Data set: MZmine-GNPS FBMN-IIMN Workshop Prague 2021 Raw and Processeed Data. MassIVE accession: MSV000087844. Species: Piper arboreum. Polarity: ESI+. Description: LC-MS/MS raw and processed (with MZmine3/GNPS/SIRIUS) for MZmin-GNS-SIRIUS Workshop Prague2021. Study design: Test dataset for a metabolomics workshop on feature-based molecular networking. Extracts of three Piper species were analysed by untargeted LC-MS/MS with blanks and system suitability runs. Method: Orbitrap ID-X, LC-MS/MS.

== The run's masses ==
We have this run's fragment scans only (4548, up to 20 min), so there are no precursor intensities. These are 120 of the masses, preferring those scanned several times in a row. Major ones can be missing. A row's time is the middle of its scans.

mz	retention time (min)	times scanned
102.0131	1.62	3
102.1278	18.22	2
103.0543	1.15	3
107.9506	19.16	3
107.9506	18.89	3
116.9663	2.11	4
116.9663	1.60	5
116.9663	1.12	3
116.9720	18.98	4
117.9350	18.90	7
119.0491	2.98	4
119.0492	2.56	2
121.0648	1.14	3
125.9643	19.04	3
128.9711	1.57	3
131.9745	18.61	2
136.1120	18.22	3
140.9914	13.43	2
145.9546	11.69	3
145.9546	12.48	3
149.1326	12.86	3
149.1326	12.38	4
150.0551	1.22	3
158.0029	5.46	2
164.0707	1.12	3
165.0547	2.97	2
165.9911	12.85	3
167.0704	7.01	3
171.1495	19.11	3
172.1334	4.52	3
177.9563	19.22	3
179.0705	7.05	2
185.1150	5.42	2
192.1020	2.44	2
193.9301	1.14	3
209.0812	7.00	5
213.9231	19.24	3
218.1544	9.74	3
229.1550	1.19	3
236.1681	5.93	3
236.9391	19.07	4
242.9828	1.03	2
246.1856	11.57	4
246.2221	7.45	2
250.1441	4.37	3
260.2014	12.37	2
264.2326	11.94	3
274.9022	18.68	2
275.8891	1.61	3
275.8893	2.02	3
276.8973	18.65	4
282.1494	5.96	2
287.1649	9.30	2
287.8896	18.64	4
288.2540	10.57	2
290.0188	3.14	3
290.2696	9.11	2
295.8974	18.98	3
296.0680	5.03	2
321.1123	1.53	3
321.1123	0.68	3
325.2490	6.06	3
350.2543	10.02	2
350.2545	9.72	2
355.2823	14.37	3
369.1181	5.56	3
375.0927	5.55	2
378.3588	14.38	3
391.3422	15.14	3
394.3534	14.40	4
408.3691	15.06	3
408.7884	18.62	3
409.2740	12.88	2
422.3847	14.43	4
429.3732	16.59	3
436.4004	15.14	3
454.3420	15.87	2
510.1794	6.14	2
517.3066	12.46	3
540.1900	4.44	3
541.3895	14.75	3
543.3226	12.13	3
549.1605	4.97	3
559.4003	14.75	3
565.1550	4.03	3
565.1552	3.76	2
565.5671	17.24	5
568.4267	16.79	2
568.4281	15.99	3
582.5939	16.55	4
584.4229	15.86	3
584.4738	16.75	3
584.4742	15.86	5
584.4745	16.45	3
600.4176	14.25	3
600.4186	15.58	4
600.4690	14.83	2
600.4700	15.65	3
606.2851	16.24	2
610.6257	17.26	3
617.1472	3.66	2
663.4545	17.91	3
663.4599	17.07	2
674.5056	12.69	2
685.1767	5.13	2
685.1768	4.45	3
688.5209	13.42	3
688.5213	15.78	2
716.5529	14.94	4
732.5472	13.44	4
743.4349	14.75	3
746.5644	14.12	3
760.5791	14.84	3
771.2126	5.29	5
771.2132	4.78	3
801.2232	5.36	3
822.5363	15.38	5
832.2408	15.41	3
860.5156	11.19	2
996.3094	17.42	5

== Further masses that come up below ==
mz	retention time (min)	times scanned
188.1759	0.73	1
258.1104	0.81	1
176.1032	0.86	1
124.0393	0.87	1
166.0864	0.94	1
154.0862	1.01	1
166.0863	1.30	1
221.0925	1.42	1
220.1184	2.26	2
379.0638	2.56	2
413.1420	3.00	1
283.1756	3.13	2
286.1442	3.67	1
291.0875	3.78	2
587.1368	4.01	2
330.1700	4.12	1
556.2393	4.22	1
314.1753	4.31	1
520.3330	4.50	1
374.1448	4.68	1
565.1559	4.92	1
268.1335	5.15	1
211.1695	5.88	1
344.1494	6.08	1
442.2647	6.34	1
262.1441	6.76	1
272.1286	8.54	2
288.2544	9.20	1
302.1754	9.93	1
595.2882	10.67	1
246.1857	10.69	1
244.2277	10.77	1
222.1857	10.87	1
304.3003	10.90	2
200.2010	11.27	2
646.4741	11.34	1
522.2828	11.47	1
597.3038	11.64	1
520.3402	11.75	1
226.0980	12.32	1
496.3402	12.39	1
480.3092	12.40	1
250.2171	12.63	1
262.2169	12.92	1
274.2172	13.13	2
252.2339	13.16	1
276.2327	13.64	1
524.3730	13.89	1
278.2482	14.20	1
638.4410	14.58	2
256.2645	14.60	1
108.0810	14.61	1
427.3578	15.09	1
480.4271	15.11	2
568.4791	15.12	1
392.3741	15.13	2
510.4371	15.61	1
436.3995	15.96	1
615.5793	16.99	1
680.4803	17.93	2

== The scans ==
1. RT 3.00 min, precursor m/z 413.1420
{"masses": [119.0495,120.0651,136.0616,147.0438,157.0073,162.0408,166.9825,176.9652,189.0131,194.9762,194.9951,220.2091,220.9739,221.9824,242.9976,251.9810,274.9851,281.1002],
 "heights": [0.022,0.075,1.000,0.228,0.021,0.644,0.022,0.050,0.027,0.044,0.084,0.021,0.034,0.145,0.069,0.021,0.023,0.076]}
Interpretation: [M+H]+ of C15H20N6O8; best candidate, uncertain: N6-Threonylcarbamoyladenosine, CC(O)C(NC(=O)Nc1ncnc2c1ncn2C1OC(CO)C(O)C1O)C(=O)O. Confidence 0.52. Class: Purine nucleosides.
Ranked candidates for C15H20N6O8 [M+H]+:
- 52% N6-Threonylcarbamoyladenosine, CC(O)C(NC(=O)Nc1ncnc2c1ncn2C1OC(CO)C(O)C1O)C(=O)O
- 48% none of these
Assigned peaks:
- 120.0651 C4H10NO3+
- 136.0616 C5H6N5+
- 147.0438 C9H7O2+
- 162.0408 C6H4N5O+
- 176.9652 C4HO8+

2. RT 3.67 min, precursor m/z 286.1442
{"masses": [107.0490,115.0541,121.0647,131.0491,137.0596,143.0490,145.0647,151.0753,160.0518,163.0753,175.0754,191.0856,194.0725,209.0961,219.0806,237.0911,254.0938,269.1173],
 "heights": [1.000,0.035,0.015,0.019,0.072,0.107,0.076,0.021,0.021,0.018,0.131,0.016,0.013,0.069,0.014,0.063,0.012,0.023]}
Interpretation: [M+H]+ of Coclaurine (C17H19NO3); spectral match. COc1cc2c(cc1O)C(Cc1ccc(O)cc1)NCC2. Class: Organoheterocyclic compounds > Isoquinolines and derivatives.
Assigned peaks:
- 107.0490 C7H7O+ hydroxybenzyl
- 115.0541 C9H7+
- 121.0647 C8H9O+
- 131.0491 C9H7O+
- 137.0596 C8H9O2+
- 143.0490 C10H7O+
- 145.0647 C10H9O+
- 151.0753 C9H11O2+
- 163.0753 C10H11O2+
- 175.0754 C11H11O2+
- 191.0856 C15H11+
- 209.0961 C15H13O+
- 219.0806 C16H11O+
- 237.0911 C16H13O2+
- 269.1173 C17H17O3+

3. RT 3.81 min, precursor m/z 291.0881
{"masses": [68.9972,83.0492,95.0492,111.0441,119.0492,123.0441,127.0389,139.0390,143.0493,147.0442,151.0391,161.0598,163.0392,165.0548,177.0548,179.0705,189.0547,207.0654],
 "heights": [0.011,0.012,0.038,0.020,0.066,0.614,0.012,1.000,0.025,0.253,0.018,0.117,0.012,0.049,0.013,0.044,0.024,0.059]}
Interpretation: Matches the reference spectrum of epicatechin. Formula C15H14O6, ion [M+H]+, structure Oc1cc(O)c2c(c1)OC(c1ccc(O)c(O)c1)C(O)C2. The isomer 3`,4,4`,5,7-Pentahydroxyflavan (Oc1cc(O)c2c(c1)OC(c1ccc(O)c(O)c1)CC2O) fits about as well. Compound class: Flavonoids.
Assigned peaks:
- 95.0492 C6H7O+
- 111.0441 C6H7O2+
- 119.0492 C8H7O+
- 123.0441 C7H7O2+
- 127.0389 C6H7O3+
- 139.0390 C7H7O3+
- 143.0493 C10H7O+
- 147.0442 C9H7O2+
- 151.0391 C8H7O3+
- 161.0598 C10H9O2+
- 163.0392 C9H7O3+
- 165.0548 C9H9O3+
- 177.0548 C10H9O3+
- 179.0705 C10H11O3+
- 189.0547 C11H9O3+
- 207.0654 C11H11O4+

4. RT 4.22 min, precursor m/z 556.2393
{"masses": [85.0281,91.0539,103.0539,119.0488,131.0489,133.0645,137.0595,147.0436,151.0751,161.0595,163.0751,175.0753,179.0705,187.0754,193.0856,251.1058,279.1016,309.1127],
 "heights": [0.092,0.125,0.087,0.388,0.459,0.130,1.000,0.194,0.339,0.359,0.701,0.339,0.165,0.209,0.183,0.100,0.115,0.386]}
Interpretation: Tentatively COc1cc(C(OC2OC(CO)C(O)C(O)C2O)C(CO)Oc2ccc(C=CCO)cc2OC)ccc1O or a related isomer (C26H34O12, [M+NH4]+). Confidence 0.53.
Assigned peaks:
- 85.0281 C4H5O2+
- 91.0539 C7H7+
- 103.0539 C8H7+
- 119.0488 C8H7O+
- 131.0489 C9H7O+
- 133.0645 C9H9O+
- 137.0595 C8H9O2+
- 147.0436 C9H7O2+
- 151.0751 C9H11O2+
- 161.0595 C10H9O2+
- 163.0751 C10H11O2+
- 175.0753 C11H11O2+
- 179.0705 C10H11O3+
- 187.0754 C12H11O2+
- 193.0856 C11H13O3+
- 251.1058 C17H15O2+
- 279.1016 C18H15O3+

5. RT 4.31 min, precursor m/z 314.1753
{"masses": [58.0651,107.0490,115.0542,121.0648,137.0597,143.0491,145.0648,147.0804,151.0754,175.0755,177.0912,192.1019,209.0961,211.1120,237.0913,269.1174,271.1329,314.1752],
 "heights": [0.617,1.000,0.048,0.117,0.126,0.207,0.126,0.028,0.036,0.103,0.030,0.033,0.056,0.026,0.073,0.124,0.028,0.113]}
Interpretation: [M]+ of C19H24NO3: Lotusine, COc1cc2c(cc1O)CC[N+](C)(C)C2Cc1ccc(O)cc1, or an isomer much like it. Confidence 0.93. Class: Isoquinolines and derivatives.
Ranked candidates:
- 18% Lotusine, COc1cc2c(cc1O)CC[N+](C)(C)C2Cc1ccc(O)cc1 as [M]+
- 12% Magnocurarine, COc1cc2c(cc1O)C(Cc1ccc([O-])cc1)[N+](C)(C)CC2 as [M]+
- 8% Oblongine, COc1ccc2c(c1O)C(Cc1ccc(O)cc1)[N+](C)(C)CC2 as [M]+
- 62% none of these
Assigned peaks:
- 58.0651 C3H8N+
- 107.0490 C7H7O+
- 115.0542 C9H7+
- 121.0648 C8H9O+
- 137.0597 C8H9O2+
- 143.0491 C10H7O+
- 145.0648 C10H9O+
- 175.0755 C11H11O2+
- 209.0961 C15H13O+
- 237.0913 C16H13O2+
- 269.1174 C17H17O3+
- 314.1752 C19H24NO3+ (precursor)

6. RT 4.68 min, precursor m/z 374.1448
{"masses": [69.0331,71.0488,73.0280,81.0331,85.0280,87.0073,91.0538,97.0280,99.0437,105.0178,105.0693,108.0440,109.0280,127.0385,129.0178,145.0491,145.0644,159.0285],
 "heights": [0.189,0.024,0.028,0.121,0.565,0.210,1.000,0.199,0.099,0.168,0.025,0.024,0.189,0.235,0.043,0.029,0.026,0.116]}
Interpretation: Tentatively O=C(O)CC(=O)OCC1OC(OCc2ccccc2)C(O)C(O)C1O or a related isomer (C16H20O9, [M+NH4]+). Confidence 0.56. Class: Organooxygen compounds.
Assigned peaks:
- 69.0331 C4H5O+
- 81.0331 C5H5O+
- 85.0280 C4H5O2+
- 87.0073 C3H3O3+
- 91.0538 C7H7+
- 97.0280 C5H5O2+
- 99.0437 C5H7O2+
- 105.0178 C3H5O4+
- 109.0280 C6H5O2+
- 127.0385 C6H7O3+
- 129.0178 C5H5O4+
- 159.0285 C6H7O5+

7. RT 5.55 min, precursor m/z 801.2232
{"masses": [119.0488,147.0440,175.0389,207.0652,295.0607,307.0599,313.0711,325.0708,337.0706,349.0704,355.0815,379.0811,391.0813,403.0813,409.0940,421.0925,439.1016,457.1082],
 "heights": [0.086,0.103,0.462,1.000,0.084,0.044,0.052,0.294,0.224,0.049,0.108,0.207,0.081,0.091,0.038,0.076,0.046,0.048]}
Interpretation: Tentatively COc1cc(C=CC(=O)OC2C(c3c(O)c(C4OC(CO)C(O)C(O)C4O)c4oc(-c5ccc(O)cc5)cc(=O)c4c3O)OC(CO)C(O)C2O)cc(OC)c1O or a related isomer (C38H40O19, [M+H]+). Confidence 0.52. Class: Flavonoids.
Assigned peaks:
- 119.0488 C8H7O+
- 147.0440 C9H7O2+
- 175.0389 C10H7O3+
- 207.0652 C11H11O4+
- 307.0599 C18H11O5+
- 313.0711 C17H13O6+
- 325.0708 C18H13O6+
- 337.0706 C19H13O6+
- 349.0704 C20H13O6+
- 355.0815 C19H15O7+
- 379.0811 C21H15O7+
- 391.0813 C22H15O7+
- 403.0813 C23H15O7+
- 439.1016 C23H19O9+

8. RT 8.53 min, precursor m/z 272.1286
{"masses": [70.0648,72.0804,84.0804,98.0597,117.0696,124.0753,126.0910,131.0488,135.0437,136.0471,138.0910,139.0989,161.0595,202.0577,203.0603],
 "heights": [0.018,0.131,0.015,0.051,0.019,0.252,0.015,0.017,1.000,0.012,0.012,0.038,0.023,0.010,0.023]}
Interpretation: [M+H]+ of C16H17NO3; best candidate, uncertain: Piperyline, O=C(C=CC=Cc1ccc2c(c1)OCO2)N1CCCC1. Confidence 0.64. Class: Benzodioxoles.
Ranked candidates for C16H17NO3 [M+H]+:
- 64% Piperyline, O=C(C=CC=Cc1ccc2c(c1)OCO2)N1CCCC1
- 36% none of these
Assigned peaks:
- 72.0804 C4H10N+
- 98.0597 C5H8NO+
- 124.0753 C7H10NO+
- 135.0437 C8H7O2+

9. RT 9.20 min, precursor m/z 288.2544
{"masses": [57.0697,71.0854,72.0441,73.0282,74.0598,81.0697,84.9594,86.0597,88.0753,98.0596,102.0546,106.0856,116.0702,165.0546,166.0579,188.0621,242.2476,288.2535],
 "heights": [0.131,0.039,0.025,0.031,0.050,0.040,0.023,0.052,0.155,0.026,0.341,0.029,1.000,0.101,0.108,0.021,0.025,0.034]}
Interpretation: Tentatively 2-(dodecylamino)-3-hydroxybutanoic acid, CCCCCCCCCCCCNC(C(=O)O)C(C)O or a related isomer (C16H33NO3, [M+H]+). Confidence 0.56.
Assigned peaks:
- 57.0697 C4H9+
- 74.0598 C3H8NO+
- 86.0597 C4H8NO+
- 88.0753 C4H10NO+
- 102.0546 C4H8NO2+
- 116.0702 C5H10NO2+
- 288.2535 C16H34NO3+ (precursor)

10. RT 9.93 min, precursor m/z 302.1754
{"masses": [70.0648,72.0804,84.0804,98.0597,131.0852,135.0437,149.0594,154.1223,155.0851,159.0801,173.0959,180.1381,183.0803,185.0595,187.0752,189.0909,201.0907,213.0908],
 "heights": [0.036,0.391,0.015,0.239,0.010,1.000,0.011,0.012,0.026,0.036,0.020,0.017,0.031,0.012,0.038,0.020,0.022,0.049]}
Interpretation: [M+H]+ of C18H23NO3; best candidate, uncertain: Piperamide-C7:1, O=C(CCCCC=Cc1ccc2c(c1)OCO2)N1CCCC1. Confidence 0.63. Class: Benzodioxoles.
Ranked candidates for C18H23NO3 [M+H]+:
- 63% Piperamide-C7:1, O=C(CCCCC=Cc1ccc2c(c1)OCO2)N1CCCC1
- 37% none of these
Assigned peaks:
- 72.0804 C4H10N+
- 98.0597 C5H8NO+
- 135.0437 C8H7O2+
- 213.0908 C14H13O2+

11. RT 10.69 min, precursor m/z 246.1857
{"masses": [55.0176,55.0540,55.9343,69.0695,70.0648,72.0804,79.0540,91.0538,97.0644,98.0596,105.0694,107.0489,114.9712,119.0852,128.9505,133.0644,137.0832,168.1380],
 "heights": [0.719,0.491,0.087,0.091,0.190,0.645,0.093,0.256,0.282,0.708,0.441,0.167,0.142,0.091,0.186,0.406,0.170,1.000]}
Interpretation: Tentatively the lipid FA 12:4 amide of pyrrolidine (C16H23NO, [M+H]+). Confidence 0.64.
Assigned peaks:
- 55.0176 C3H3O+
- 55.0540 C4H7+
- 69.0695 C5H9+
- 70.0648 C4H8N+
- 72.0804 C4H10N+
- 79.0540 C6H7+
- 91.0538 C7H7+
- 97.0644 C6H9O+
- 98.0596 C5H8NO+
- 105.0694 C8H9+
- 107.0489 C7H7O+
- 119.0852 C9H11+
- 133.0644 C9H9O+
- 137.0832 C8H11NO+•
- 168.1380 C10H18NO+

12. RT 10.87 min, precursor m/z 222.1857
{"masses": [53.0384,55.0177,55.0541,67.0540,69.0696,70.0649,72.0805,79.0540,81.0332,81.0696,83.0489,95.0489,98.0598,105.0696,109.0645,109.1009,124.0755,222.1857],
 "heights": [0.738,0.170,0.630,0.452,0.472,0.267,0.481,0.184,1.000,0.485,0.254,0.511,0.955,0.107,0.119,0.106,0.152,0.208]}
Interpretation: Likely the lipid FA 10:2 amide of pyrrolidine (C14H23NO, [M+H]+). Confidence 0.85.
Assigned peaks:
- 53.0384 C4H5+
- 55.0177 C3H3O+
- 55.0541 C4H7+
- 67.0540 C5H7+
- 69.0696 C5H9+
- 70.0649 C4H8N+
- 72.0805 C4H10N+
- 79.0540 C6H7+
- 81.0332 C5H5O+
- 81.0696 C6H9+
- 83.0489 C5H7O+
- 95.0489 C6H7O+
- 98.0598 C5H8NO+
- 105.0696 C8H9+
- 109.0645 C7H9O+
- 109.1009 C8H13+
- 124.0755 C7H10NO+
- 222.1857 C14H24NO+ (precursor)

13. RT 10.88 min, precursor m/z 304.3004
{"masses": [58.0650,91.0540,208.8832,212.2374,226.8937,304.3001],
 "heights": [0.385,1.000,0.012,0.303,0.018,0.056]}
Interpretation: [M]+ of C21H38N: Benzododecinium, CCCCCCCCCCCC[N+](C)(C)Cc1ccccc1, or an isomer much like it. Confidence 0.97. Class: Benzene and substituted derivatives.
Assigned peaks:
- 58.0650 C3H8N+
- 91.0540 C7H7+
- 212.2374 C14H30N+
- 304.3001 C21H38N+ (precursor)

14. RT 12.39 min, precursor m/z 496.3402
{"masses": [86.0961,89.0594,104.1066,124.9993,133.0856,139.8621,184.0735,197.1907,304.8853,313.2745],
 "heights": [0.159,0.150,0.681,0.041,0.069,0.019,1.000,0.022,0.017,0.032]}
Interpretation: Level 3: LPC 16:0 | C24H50NO7P | [M+H]+. The spectrum gives chain length, not branching or attachment site.
Assigned peaks:
- 86.0961 C5H12N+
- 104.1066 C5H14NO+
- 124.9993 C2H6O4P+
- 184.0735 C5H15NO4P+

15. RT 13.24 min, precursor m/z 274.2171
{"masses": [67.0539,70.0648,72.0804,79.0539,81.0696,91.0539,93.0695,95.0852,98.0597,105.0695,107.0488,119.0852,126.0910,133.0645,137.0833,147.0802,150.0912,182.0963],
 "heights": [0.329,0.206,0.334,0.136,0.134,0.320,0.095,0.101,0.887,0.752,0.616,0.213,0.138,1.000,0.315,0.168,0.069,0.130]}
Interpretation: Tentatively the lipid FA 14:4 amide of pyrrolidine (C18H27NO, [M+H]+). Confidence 0.64.
Assigned peaks:
- 67.0539 C5H7+
- 70.0648 C4H8N+
- 72.0804 C4H10N+
- 79.0539 C6H7+
- 81.0696 C6H9+
- 91.0539 C7H7+
- 93.0695 C7H9+
- 95.0852 C7H11+
- 98.0597 C5H8NO+
- 105.0695 C8H9+
- 107.0488 C7H7O+
- 119.0852 C9H11+
- 126.0910 C7H12NO+
- 133.0645 C9H9O+
- 137.0833 C8H11NO+•
- 147.0802 C10H11O+
- 150.0912 C9H12NO+

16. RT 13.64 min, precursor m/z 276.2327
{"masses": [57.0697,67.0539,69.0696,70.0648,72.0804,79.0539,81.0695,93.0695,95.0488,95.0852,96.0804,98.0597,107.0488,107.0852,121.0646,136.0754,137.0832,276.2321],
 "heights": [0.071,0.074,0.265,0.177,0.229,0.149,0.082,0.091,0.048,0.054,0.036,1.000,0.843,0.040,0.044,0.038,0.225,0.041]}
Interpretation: Tentatively the lipid FA 14:3 amide of pyrrolidine (C18H29NO, [M+H]+). Confidence 0.56.
Assigned peaks:
- 57.0697 C4H9+
- 67.0539 C5H7+
- 69.0696 C5H9+
- 70.0648 C4H8N+
- 72.0804 C4H10N+
- 79.0539 C6H7+
- 81.0695 C6H9+
- 93.0695 C7H9+
- 95.0488 C6H7O+
- 95.0852 C7H11+
- 98.0597 C5H8NO+
- 107.0488 C7H7O+
- 121.0646 C8H9O+
- 137.0832 C8H11NO+•
- 276.2321 C18H30NO+ (precursor)

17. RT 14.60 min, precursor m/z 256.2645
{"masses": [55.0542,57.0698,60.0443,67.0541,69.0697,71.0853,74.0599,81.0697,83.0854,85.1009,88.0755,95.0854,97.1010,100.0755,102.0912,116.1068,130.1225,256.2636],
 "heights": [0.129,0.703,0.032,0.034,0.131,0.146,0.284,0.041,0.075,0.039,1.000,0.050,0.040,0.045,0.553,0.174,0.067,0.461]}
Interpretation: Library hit: Palmitamide; C16H33NO; [M+H]+; C(CCCCCCCCCC)CCCCC(N)=O. Shorthand FA 16:0 amide. Chain isomers are possible. Belongs to Fatty Acyls.
Assigned peaks:
- 55.0542 C4H7+
- 57.0698 C4H9+
- 67.0541 C5H7+
- 69.0697 C5H9+
- 71.0853 C5H11+
- 74.0599 C3H8NO+
- 81.0697 C6H9+
- 83.0854 C6H11+
- 85.1009 C6H13+
- 88.0755 C4H10NO+
- 95.0854 C7H11+
- 97.1010 C7H13+
- 100.0755 C5H10NO+
- 102.0912 C5H12NO+
- 116.1068 C6H14NO+
- 130.1225 C7H16NO+
- 256.2636 C16H34NO+ (precursor)

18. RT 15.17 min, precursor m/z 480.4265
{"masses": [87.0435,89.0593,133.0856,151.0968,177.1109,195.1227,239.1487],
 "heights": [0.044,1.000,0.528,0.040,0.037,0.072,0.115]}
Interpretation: Tentatively 2-[2-[2-[2-(2-hexadecoxyethoxy)ethoxy]ethoxy]ethoxy]ethanol, CCCCCCCCCCCCCCCCOCCOCCOCCOCCOCCO or a related isomer (C26H54O6, [M+NH4]+). Confidence 0.54. Class: Organooxygen compounds.
Assigned peaks:
- 87.0435 C4H7O2+
- 151.0968 C6H15O4+
- 195.1227 C8H19O5+
- 239.1487 C10H23O6+

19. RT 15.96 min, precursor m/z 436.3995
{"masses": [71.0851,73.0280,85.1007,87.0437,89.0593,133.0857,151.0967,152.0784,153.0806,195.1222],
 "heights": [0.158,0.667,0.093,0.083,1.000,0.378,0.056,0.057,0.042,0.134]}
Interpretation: Tentatively 2-[2-[2-(2-hexadecoxyethoxy)ethoxy]ethoxy]ethanol, CCCCCCCCCCCCCCCCOCCOCCOCCOCCO or a related isomer (C24H50O5, [M+NH4]+). Confidence 0.65.
Assigned peaks:
- 71.0851 C5H11+
- 73.0280 C3H5O2+
- 85.1007 C6H13+
- 87.0437 C4H7O2+
- 151.0967 C6H15O4+
- 195.1222 C8H19O5+

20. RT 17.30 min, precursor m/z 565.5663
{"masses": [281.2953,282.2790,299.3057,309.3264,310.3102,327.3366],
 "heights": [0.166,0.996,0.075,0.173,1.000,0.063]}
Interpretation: [M+H]+ of C36H72N2O2; probably N-[2-(hexadecanoylamino)ethyl]octadecanamide, CCCCCCCCCCCCCCCCCC(=O)NCCNC(=O)CCCCCCCCCCCCCCC or a near isomer. Confidence 0.73. Class: Fatty Acyls.
Assigned peaks:
- 281.2953 C18H37N2+
- 282.2790 C18H36NO+
- 299.3057 C18H39N2O+
- 309.3264 C20H41N2+
- 310.3102 C20H40NO+
- 327.3366 C20H43N2O+

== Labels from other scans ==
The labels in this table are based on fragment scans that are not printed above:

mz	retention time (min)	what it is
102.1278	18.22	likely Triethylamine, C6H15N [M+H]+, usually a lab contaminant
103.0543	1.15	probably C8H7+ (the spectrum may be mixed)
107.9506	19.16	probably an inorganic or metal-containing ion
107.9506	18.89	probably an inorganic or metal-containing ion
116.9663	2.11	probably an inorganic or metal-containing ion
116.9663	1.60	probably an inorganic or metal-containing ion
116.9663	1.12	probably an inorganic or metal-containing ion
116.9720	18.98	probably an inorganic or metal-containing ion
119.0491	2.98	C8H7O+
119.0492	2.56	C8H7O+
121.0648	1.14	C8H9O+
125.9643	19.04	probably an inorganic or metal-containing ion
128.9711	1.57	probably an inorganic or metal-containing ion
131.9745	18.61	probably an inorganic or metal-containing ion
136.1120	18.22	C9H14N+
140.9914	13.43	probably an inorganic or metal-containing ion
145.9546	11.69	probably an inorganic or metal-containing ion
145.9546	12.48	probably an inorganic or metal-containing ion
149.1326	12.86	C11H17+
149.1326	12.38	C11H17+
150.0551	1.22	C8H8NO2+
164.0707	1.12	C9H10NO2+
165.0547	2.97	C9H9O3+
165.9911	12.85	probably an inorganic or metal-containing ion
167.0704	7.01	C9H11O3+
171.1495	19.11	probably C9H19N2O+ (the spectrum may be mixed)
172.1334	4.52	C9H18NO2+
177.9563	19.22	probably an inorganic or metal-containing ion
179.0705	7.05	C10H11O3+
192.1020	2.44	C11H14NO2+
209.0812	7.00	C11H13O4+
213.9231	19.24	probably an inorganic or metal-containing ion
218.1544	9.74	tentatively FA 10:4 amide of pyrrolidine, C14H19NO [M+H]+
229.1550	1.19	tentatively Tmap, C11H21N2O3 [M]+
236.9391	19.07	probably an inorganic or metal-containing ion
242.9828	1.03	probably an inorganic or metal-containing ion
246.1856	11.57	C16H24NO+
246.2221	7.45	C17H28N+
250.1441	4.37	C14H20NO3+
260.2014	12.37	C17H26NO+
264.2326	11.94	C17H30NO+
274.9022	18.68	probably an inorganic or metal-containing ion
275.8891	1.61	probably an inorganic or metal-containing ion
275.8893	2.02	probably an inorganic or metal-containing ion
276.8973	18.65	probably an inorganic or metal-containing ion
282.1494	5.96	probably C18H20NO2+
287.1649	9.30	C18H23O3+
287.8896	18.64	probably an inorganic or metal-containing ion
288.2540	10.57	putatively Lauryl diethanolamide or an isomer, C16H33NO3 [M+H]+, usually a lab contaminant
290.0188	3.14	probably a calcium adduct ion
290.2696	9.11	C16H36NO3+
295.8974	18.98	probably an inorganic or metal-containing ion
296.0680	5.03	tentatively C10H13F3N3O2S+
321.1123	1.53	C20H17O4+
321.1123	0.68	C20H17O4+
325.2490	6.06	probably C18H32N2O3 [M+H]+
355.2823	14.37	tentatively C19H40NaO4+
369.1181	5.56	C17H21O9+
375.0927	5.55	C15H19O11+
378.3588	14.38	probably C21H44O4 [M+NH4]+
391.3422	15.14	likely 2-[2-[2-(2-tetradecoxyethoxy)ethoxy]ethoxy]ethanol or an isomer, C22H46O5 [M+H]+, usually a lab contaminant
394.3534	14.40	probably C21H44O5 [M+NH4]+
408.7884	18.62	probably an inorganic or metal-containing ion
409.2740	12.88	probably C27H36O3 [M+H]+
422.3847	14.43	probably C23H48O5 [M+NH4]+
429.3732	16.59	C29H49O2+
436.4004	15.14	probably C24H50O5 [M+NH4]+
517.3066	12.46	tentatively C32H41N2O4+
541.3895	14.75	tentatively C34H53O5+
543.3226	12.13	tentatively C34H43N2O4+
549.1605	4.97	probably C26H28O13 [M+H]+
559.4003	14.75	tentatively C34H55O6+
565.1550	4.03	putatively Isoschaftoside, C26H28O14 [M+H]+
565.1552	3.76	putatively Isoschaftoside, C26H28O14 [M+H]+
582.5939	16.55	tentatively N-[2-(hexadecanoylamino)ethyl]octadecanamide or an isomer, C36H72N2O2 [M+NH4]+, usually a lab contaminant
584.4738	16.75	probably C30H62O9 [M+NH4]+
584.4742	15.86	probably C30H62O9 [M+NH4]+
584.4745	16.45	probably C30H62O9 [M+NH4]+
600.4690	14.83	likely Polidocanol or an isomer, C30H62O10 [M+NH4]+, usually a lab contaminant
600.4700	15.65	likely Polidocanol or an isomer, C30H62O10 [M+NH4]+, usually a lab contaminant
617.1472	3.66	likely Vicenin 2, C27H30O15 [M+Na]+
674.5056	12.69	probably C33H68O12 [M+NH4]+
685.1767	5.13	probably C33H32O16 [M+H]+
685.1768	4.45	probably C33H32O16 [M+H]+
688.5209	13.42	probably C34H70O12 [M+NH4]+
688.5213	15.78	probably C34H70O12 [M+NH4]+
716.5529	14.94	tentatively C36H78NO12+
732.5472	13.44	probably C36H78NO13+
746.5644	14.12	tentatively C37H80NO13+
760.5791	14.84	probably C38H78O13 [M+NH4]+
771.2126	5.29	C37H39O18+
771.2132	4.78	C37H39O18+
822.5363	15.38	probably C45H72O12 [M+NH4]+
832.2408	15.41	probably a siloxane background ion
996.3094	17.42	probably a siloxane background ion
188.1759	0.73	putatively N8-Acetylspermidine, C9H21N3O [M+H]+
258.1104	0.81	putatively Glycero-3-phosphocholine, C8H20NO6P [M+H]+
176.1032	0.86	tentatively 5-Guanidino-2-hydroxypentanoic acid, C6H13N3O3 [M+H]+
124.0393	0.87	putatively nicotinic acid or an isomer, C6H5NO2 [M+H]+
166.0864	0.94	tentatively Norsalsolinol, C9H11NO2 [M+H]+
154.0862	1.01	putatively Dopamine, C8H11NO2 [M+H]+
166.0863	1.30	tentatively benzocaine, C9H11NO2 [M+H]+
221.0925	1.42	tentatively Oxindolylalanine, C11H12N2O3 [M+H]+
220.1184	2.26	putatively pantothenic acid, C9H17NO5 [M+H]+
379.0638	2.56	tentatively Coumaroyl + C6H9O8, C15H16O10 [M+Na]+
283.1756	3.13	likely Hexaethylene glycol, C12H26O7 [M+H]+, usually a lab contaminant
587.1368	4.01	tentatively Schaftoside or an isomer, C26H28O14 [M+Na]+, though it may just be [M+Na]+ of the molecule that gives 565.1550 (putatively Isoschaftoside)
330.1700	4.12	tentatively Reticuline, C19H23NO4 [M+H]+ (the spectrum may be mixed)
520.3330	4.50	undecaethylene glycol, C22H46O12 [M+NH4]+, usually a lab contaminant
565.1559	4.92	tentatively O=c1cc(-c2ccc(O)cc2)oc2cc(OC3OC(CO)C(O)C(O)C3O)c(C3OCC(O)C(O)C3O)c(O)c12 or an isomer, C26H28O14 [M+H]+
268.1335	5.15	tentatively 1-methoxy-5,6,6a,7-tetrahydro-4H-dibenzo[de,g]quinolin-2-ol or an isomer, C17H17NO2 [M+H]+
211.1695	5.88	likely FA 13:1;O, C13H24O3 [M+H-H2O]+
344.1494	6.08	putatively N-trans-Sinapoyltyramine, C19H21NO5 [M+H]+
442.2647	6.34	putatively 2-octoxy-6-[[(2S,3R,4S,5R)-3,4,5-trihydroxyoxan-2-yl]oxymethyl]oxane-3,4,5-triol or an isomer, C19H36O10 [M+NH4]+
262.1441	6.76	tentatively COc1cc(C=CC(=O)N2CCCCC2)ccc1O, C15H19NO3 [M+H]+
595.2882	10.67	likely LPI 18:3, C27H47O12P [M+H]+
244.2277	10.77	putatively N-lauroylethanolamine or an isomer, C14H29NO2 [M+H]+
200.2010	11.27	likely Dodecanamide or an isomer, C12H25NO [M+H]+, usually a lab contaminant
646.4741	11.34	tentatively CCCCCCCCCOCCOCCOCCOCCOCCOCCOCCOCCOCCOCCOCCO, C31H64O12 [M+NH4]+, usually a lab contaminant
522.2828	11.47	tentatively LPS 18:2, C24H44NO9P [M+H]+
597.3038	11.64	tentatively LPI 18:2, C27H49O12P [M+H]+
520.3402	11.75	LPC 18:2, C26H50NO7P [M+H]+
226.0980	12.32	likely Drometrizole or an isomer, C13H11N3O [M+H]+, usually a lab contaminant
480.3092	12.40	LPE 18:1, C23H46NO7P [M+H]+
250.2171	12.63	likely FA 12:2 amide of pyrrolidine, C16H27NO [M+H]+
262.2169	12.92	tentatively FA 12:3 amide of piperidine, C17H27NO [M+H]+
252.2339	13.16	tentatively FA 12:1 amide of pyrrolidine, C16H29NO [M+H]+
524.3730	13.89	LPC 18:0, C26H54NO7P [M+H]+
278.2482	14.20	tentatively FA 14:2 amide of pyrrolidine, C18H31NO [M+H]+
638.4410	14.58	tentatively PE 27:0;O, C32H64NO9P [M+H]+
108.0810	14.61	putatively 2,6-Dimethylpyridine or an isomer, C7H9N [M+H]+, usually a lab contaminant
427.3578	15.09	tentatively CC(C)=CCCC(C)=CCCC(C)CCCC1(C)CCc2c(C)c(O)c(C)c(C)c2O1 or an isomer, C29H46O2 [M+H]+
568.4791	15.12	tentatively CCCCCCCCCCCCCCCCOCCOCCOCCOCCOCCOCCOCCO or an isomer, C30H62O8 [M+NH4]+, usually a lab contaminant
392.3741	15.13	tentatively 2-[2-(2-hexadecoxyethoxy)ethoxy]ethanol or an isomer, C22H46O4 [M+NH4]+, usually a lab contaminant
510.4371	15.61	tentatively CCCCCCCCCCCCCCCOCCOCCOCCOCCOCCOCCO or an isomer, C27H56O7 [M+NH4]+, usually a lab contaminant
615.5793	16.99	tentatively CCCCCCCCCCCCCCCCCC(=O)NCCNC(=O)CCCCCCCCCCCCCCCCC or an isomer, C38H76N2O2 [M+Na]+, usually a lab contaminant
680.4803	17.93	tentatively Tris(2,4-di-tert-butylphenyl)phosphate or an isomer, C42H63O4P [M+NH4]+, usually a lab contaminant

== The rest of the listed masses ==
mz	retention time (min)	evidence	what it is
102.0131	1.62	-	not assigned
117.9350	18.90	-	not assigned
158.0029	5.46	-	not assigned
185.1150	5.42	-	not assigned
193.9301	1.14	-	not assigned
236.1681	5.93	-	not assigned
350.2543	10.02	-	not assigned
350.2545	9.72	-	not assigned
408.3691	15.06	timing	probably [M+NH4]+ of the molecule that gives 391.3422 (C22H46O5), usually a lab contaminant
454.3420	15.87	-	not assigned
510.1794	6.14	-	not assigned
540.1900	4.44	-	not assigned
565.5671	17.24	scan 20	likely N-[2-(hexadecanoylamino)ethyl]octadecanamide or an isomer, C36H72N2O2 [M+H]+, usually a lab contaminant
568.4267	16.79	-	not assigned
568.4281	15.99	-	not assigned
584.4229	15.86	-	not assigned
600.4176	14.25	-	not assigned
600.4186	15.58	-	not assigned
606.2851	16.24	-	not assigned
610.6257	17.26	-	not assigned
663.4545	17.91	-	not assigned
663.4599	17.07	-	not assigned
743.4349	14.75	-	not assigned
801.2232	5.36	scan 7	tentatively COc1cc(C=CC(=O)OC2C(c3c(O)c(C4OC(CO)C(O)C(O)C4O)c4oc(-c5ccc(O)cc5)cc(=O)c4c3O)OC(CO)C(O)C2O)cc(OC)c1O or an isomer, C38H40O19 [M+H]+
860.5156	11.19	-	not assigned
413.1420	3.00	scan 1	tentatively N6-Threonylcarbamoyladenosine, C15H20N6O8 [M+H]+
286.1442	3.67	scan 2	putatively Coclaurine, C17H19NO3 [M+H]+
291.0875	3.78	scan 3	putatively epicatechin or an isomer, C15H14O6 [M+H]+
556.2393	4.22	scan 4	tentatively COc1cc(C(OC2OC(CO)C(O)C(O)C2O)C(CO)Oc2ccc(C=CCO)cc2OC)ccc1O or an isomer, C26H34O12 [M+NH4]+
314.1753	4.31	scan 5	Lotusine or an isomer, C19H24NO3 [M]+
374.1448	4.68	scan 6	tentatively O=C(O)CC(=O)OCC1OC(OCc2ccccc2)C(O)C(O)C1O or an isomer, C16H20O9 [M+NH4]+
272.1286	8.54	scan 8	tentatively Piperyline, C16H17NO3 [M+H]+
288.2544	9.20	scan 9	tentatively 2-(dodecylamino)-3-hydroxybutanoic acid or an isomer, C16H33NO3 [M+H]+
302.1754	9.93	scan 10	tentatively Piperamide-C7:1, C18H23NO3 [M+H]+
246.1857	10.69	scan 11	tentatively FA 12:4 amide of pyrrolidine, C16H23NO [M+H]+
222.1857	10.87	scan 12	likely FA 10:2 amide of pyrrolidine, C14H23NO [M+H]+
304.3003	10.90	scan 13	Benzododecinium or an isomer, C21H38N [M]+, usually a lab contaminant
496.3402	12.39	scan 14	LPC 16:0, C24H50NO7P [M+H]+
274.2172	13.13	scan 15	tentatively FA 14:4 amide of pyrrolidine, C18H27NO [M+H]+
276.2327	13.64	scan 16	tentatively FA 14:3 amide of pyrrolidine, C18H29NO [M+H]+
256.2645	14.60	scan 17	putatively Palmitamide or an isomer, C16H33NO [M+H]+, usually a lab contaminant
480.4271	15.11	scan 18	tentatively 2-[2-[2-[2-(2-hexadecoxyethoxy)ethoxy]ethoxy]ethoxy]ethanol or an isomer, C26H54O6 [M+NH4]+, usually a lab contaminant
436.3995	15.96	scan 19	tentatively 2-[2-[2-(2-hexadecoxyethoxy)ethoxy]ethoxy]ethanol or an isomer, C24H50O5 [M+NH4]+, usually a lab contaminant

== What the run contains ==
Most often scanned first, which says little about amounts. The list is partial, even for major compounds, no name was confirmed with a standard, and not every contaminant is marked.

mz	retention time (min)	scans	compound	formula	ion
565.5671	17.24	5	likely N-[2-(hexadecanoylamino)ethyl]octadecanamide or an isomer, usually a lab contaminant	C36H72N2O2	[M+H]+
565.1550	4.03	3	putatively Isoschaftoside	C26H28O14	[M+H]+
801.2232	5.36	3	tentatively COc1cc(C=CC(=O)OC2C(c3c(O)c(C4OC(CO)C(O)C(O)C4O)c4oc(-c5ccc(O)cc5)cc(=O)c4c3O)OC(CO)C(O)C2O)cc(OC)c1O or an isomer	C38H40O19	[M+H]+
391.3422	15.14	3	likely 2-[2-[2-(2-tetradecoxyethoxy)ethoxy]ethoxy]ethanol or an isomer, usually a lab contaminant	C22H46O5	[M+H]+
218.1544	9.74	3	tentatively FA 10:4 amide of pyrrolidine	C14H19NO	[M+H]+
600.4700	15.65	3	likely Polidocanol or an isomer, usually a lab contaminant	C30H62O10	[M+NH4]+
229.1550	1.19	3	tentatively Tmap	C11H21N2O3	[M]+
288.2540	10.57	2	putatively Lauryl diethanolamide or an isomer, usually a lab contaminant	C16H33NO3	[M+H]+
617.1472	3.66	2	likely Vicenin 2	C27H30O15	[M+Na]+
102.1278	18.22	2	likely Triethylamine, usually a lab contaminant	C6H15N	[M+H]+
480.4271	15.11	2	tentatively 2-[2-[2-[2-(2-hexadecoxyethoxy)ethoxy]ethoxy]ethoxy]ethanol or an isomer, usually a lab contaminant	C26H54O6	[M+NH4]+
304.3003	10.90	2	Benzododecinium or an isomer, usually a lab contaminant	C21H38N	[M]+
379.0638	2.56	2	tentatively Coumaroyl + C6H9O8	C15H16O10	[M+Na]+
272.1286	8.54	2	tentatively Piperyline	C16H17NO3	[M+H]+
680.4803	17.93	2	tentatively Tris(2,4-di-tert-butylphenyl)phosphate or an isomer, usually a lab contaminant	C42H63O4P	[M+NH4]+
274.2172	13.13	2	tentatively FA 14:4 amide of pyrrolidine	C18H27NO	[M+H]+
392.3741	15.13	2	tentatively 2-[2-(2-hexadecoxyethoxy)ethoxy]ethanol or an isomer, usually a lab contaminant	C22H46O4	[M+NH4]+
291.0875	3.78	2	putatively epicatechin or an isomer	C15H14O6	[M+H]+
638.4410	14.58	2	tentatively PE 27:0;O	C32H64NO9P	[M+H]+
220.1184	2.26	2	putatively pantothenic acid	C9H17NO5	[M+H]+
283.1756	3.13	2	likely Hexaethylene glycol, usually a lab contaminant	C12H26O7	[M+H]+
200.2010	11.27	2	likely Dodecanamide or an isomer, usually a lab contaminant	C12H25NO	[M+H]+
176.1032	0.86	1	tentatively 5-Guanidino-2-hydroxypentanoic acid	C6H13N3O3	[M+H]+
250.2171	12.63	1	likely FA 12:2 amide of pyrrolidine	C16H27NO	[M+H]+
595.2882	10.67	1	likely LPI 18:3	C27H47O12P	[M+H]+
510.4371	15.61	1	tentatively CCCCCCCCCCCCCCCOCCOCCOCCOCCOCCOCCO or an isomer, usually a lab contaminant	C27H56O7	[M+NH4]+
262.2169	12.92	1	tentatively FA 12:3 amide of piperidine	C17H27NO	[M+H]+
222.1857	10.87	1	likely FA 10:2 amide of pyrrolidine	C14H23NO	[M+H]+
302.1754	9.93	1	tentatively Piperamide-C7:1	C18H23NO3	[M+H]+
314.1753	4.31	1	Lotusine or an isomer	C19H24NO3	[M]+
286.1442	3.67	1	putatively Coclaurine	C17H19NO3	[M+H]+
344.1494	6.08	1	putatively N-trans-Sinapoyltyramine	C19H21NO5	[M+H]+
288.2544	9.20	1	tentatively 2-(dodecylamino)-3-hydroxybutanoic acid or an isomer	C16H33NO3	[M+H]+
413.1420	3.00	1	tentatively N6-Threonylcarbamoyladenosine	C15H20N6O8	[M+H]+
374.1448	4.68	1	tentatively O=C(O)CC(=O)OCC1OC(OCc2ccccc2)C(O)C(O)C1O or an isomer	C16H20O9	[M+NH4]+
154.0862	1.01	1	putatively Dopamine	C8H11NO2	[M+H]+
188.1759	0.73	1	putatively N8-Acetylspermidine	C9H21N3O	[M+H]+
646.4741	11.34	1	tentatively CCCCCCCCCOCCOCCOCCOCCOCCOCCOCCOCCOCCOCCOCCO, usually a lab contaminant	C31H64O12	[M+NH4]+
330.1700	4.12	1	tentatively Reticuline (the spectrum may be mixed)	C19H23NO4	[M+H]+
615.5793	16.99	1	tentatively CCCCCCCCCCCCCCCCCC(=O)NCCNC(=O)CCCCCCCCCCCCCCCCC or an isomer, usually a lab contaminant	C38H76N2O2	[M+Na]+
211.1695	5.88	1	likely FA 13:1;O	C13H24O3	[M+H-H2O]+
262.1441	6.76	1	tentatively COc1cc(C=CC(=O)N2CCCCC2)ccc1O	C15H19NO3	[M+H]+
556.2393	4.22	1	tentatively COc1cc(C(OC2OC(CO)C(O)C(O)C2O)C(CO)Oc2ccc(C=CCO)cc2OC)ccc1O or an isomer	C26H34O12	[M+NH4]+
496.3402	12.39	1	LPC 16:0	C24H50NO7P	[M+H]+
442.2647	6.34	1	putatively 2-octoxy-6-[[(2S,3R,4S,5R)-3,4,5-trihydroxyoxan-2-yl]oxymethyl]oxane-3,4,5-triol or an isomer	C19H36O10	[M+NH4]+
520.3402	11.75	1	LPC 18:2	C26H50NO7P	[M+H]+
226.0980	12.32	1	likely Drometrizole or an isomer, usually a lab contaminant	C13H11N3O	[M+H]+
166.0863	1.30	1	tentatively benzocaine	C9H11NO2	[M+H]+
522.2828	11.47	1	tentatively LPS 18:2	C24H44NO9P	[M+H]+
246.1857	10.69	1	tentatively FA 12:4 amide of pyrrolidine	C16H23NO	[M+H]+
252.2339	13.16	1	tentatively FA 12:1 amide of pyrrolidine	C16H29NO	[M+H]+
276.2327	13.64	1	tentatively FA 14:3 amide of pyrrolidine	C18H29NO	[M+H]+
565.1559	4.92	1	tentatively O=c1cc(-c2ccc(O)cc2)oc2cc(OC3OC(CO)C(O)C(O)C3O)c(C3OCC(O)C(O)C3O)c(O)c12 or an isomer	C26H28O14	[M+H]+
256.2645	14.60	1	putatively Palmitamide or an isomer, usually a lab contaminant	C16H33NO	[M+H]+
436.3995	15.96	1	tentatively 2-[2-[2-(2-hexadecoxyethoxy)ethoxy]ethoxy]ethanol or an isomer, usually a lab contaminant	C24H50O5	[M+NH4]+
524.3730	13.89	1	LPC 18:0	C26H54NO7P	[M+H]+
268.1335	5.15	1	tentatively 1-methoxy-5,6,6a,7-tetrahydro-4H-dibenzo[de,g]quinolin-2-ol or an isomer	C17H17NO2	[M+H]+
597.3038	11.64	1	tentatively LPI 18:2	C27H49O12P	[M+H]+
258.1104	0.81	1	putatively Glycero-3-phosphocholine	C8H20NO6P	[M+H]+
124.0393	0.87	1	putatively nicotinic acid or an isomer	C6H5NO2	[M+H]+
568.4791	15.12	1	tentatively CCCCCCCCCCCCCCCCOCCOCCOCCOCCOCCOCCOCCO or an isomer, usually a lab contaminant	C30H62O8	[M+NH4]+
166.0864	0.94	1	tentatively Norsalsolinol	C9H11NO2	[M+H]+
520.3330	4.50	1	undecaethylene glycol, usually a lab contaminant	C22H46O12	[M+NH4]+
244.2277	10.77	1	putatively N-lauroylethanolamine or an isomer	C14H29NO2	[M+H]+
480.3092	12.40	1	LPE 18:1	C23H46NO7P	[M+H]+
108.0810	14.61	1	putatively 2,6-Dimethylpyridine or an isomer, usually a lab contaminant	C7H9N	[M+H]+
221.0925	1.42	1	tentatively Oxindolylalanine	C11H12N2O3	[M+H]+
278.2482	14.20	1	tentatively FA 14:2 amide of pyrrolidine	C18H31NO	[M+H]+
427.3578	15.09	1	tentatively CC(C)=CCCC(C)=CCCC(C)CCCC1(C)CCc2c(C)c(O)c(C)c(C)c2O1 or an isomer	C29H46O2	[M+H]+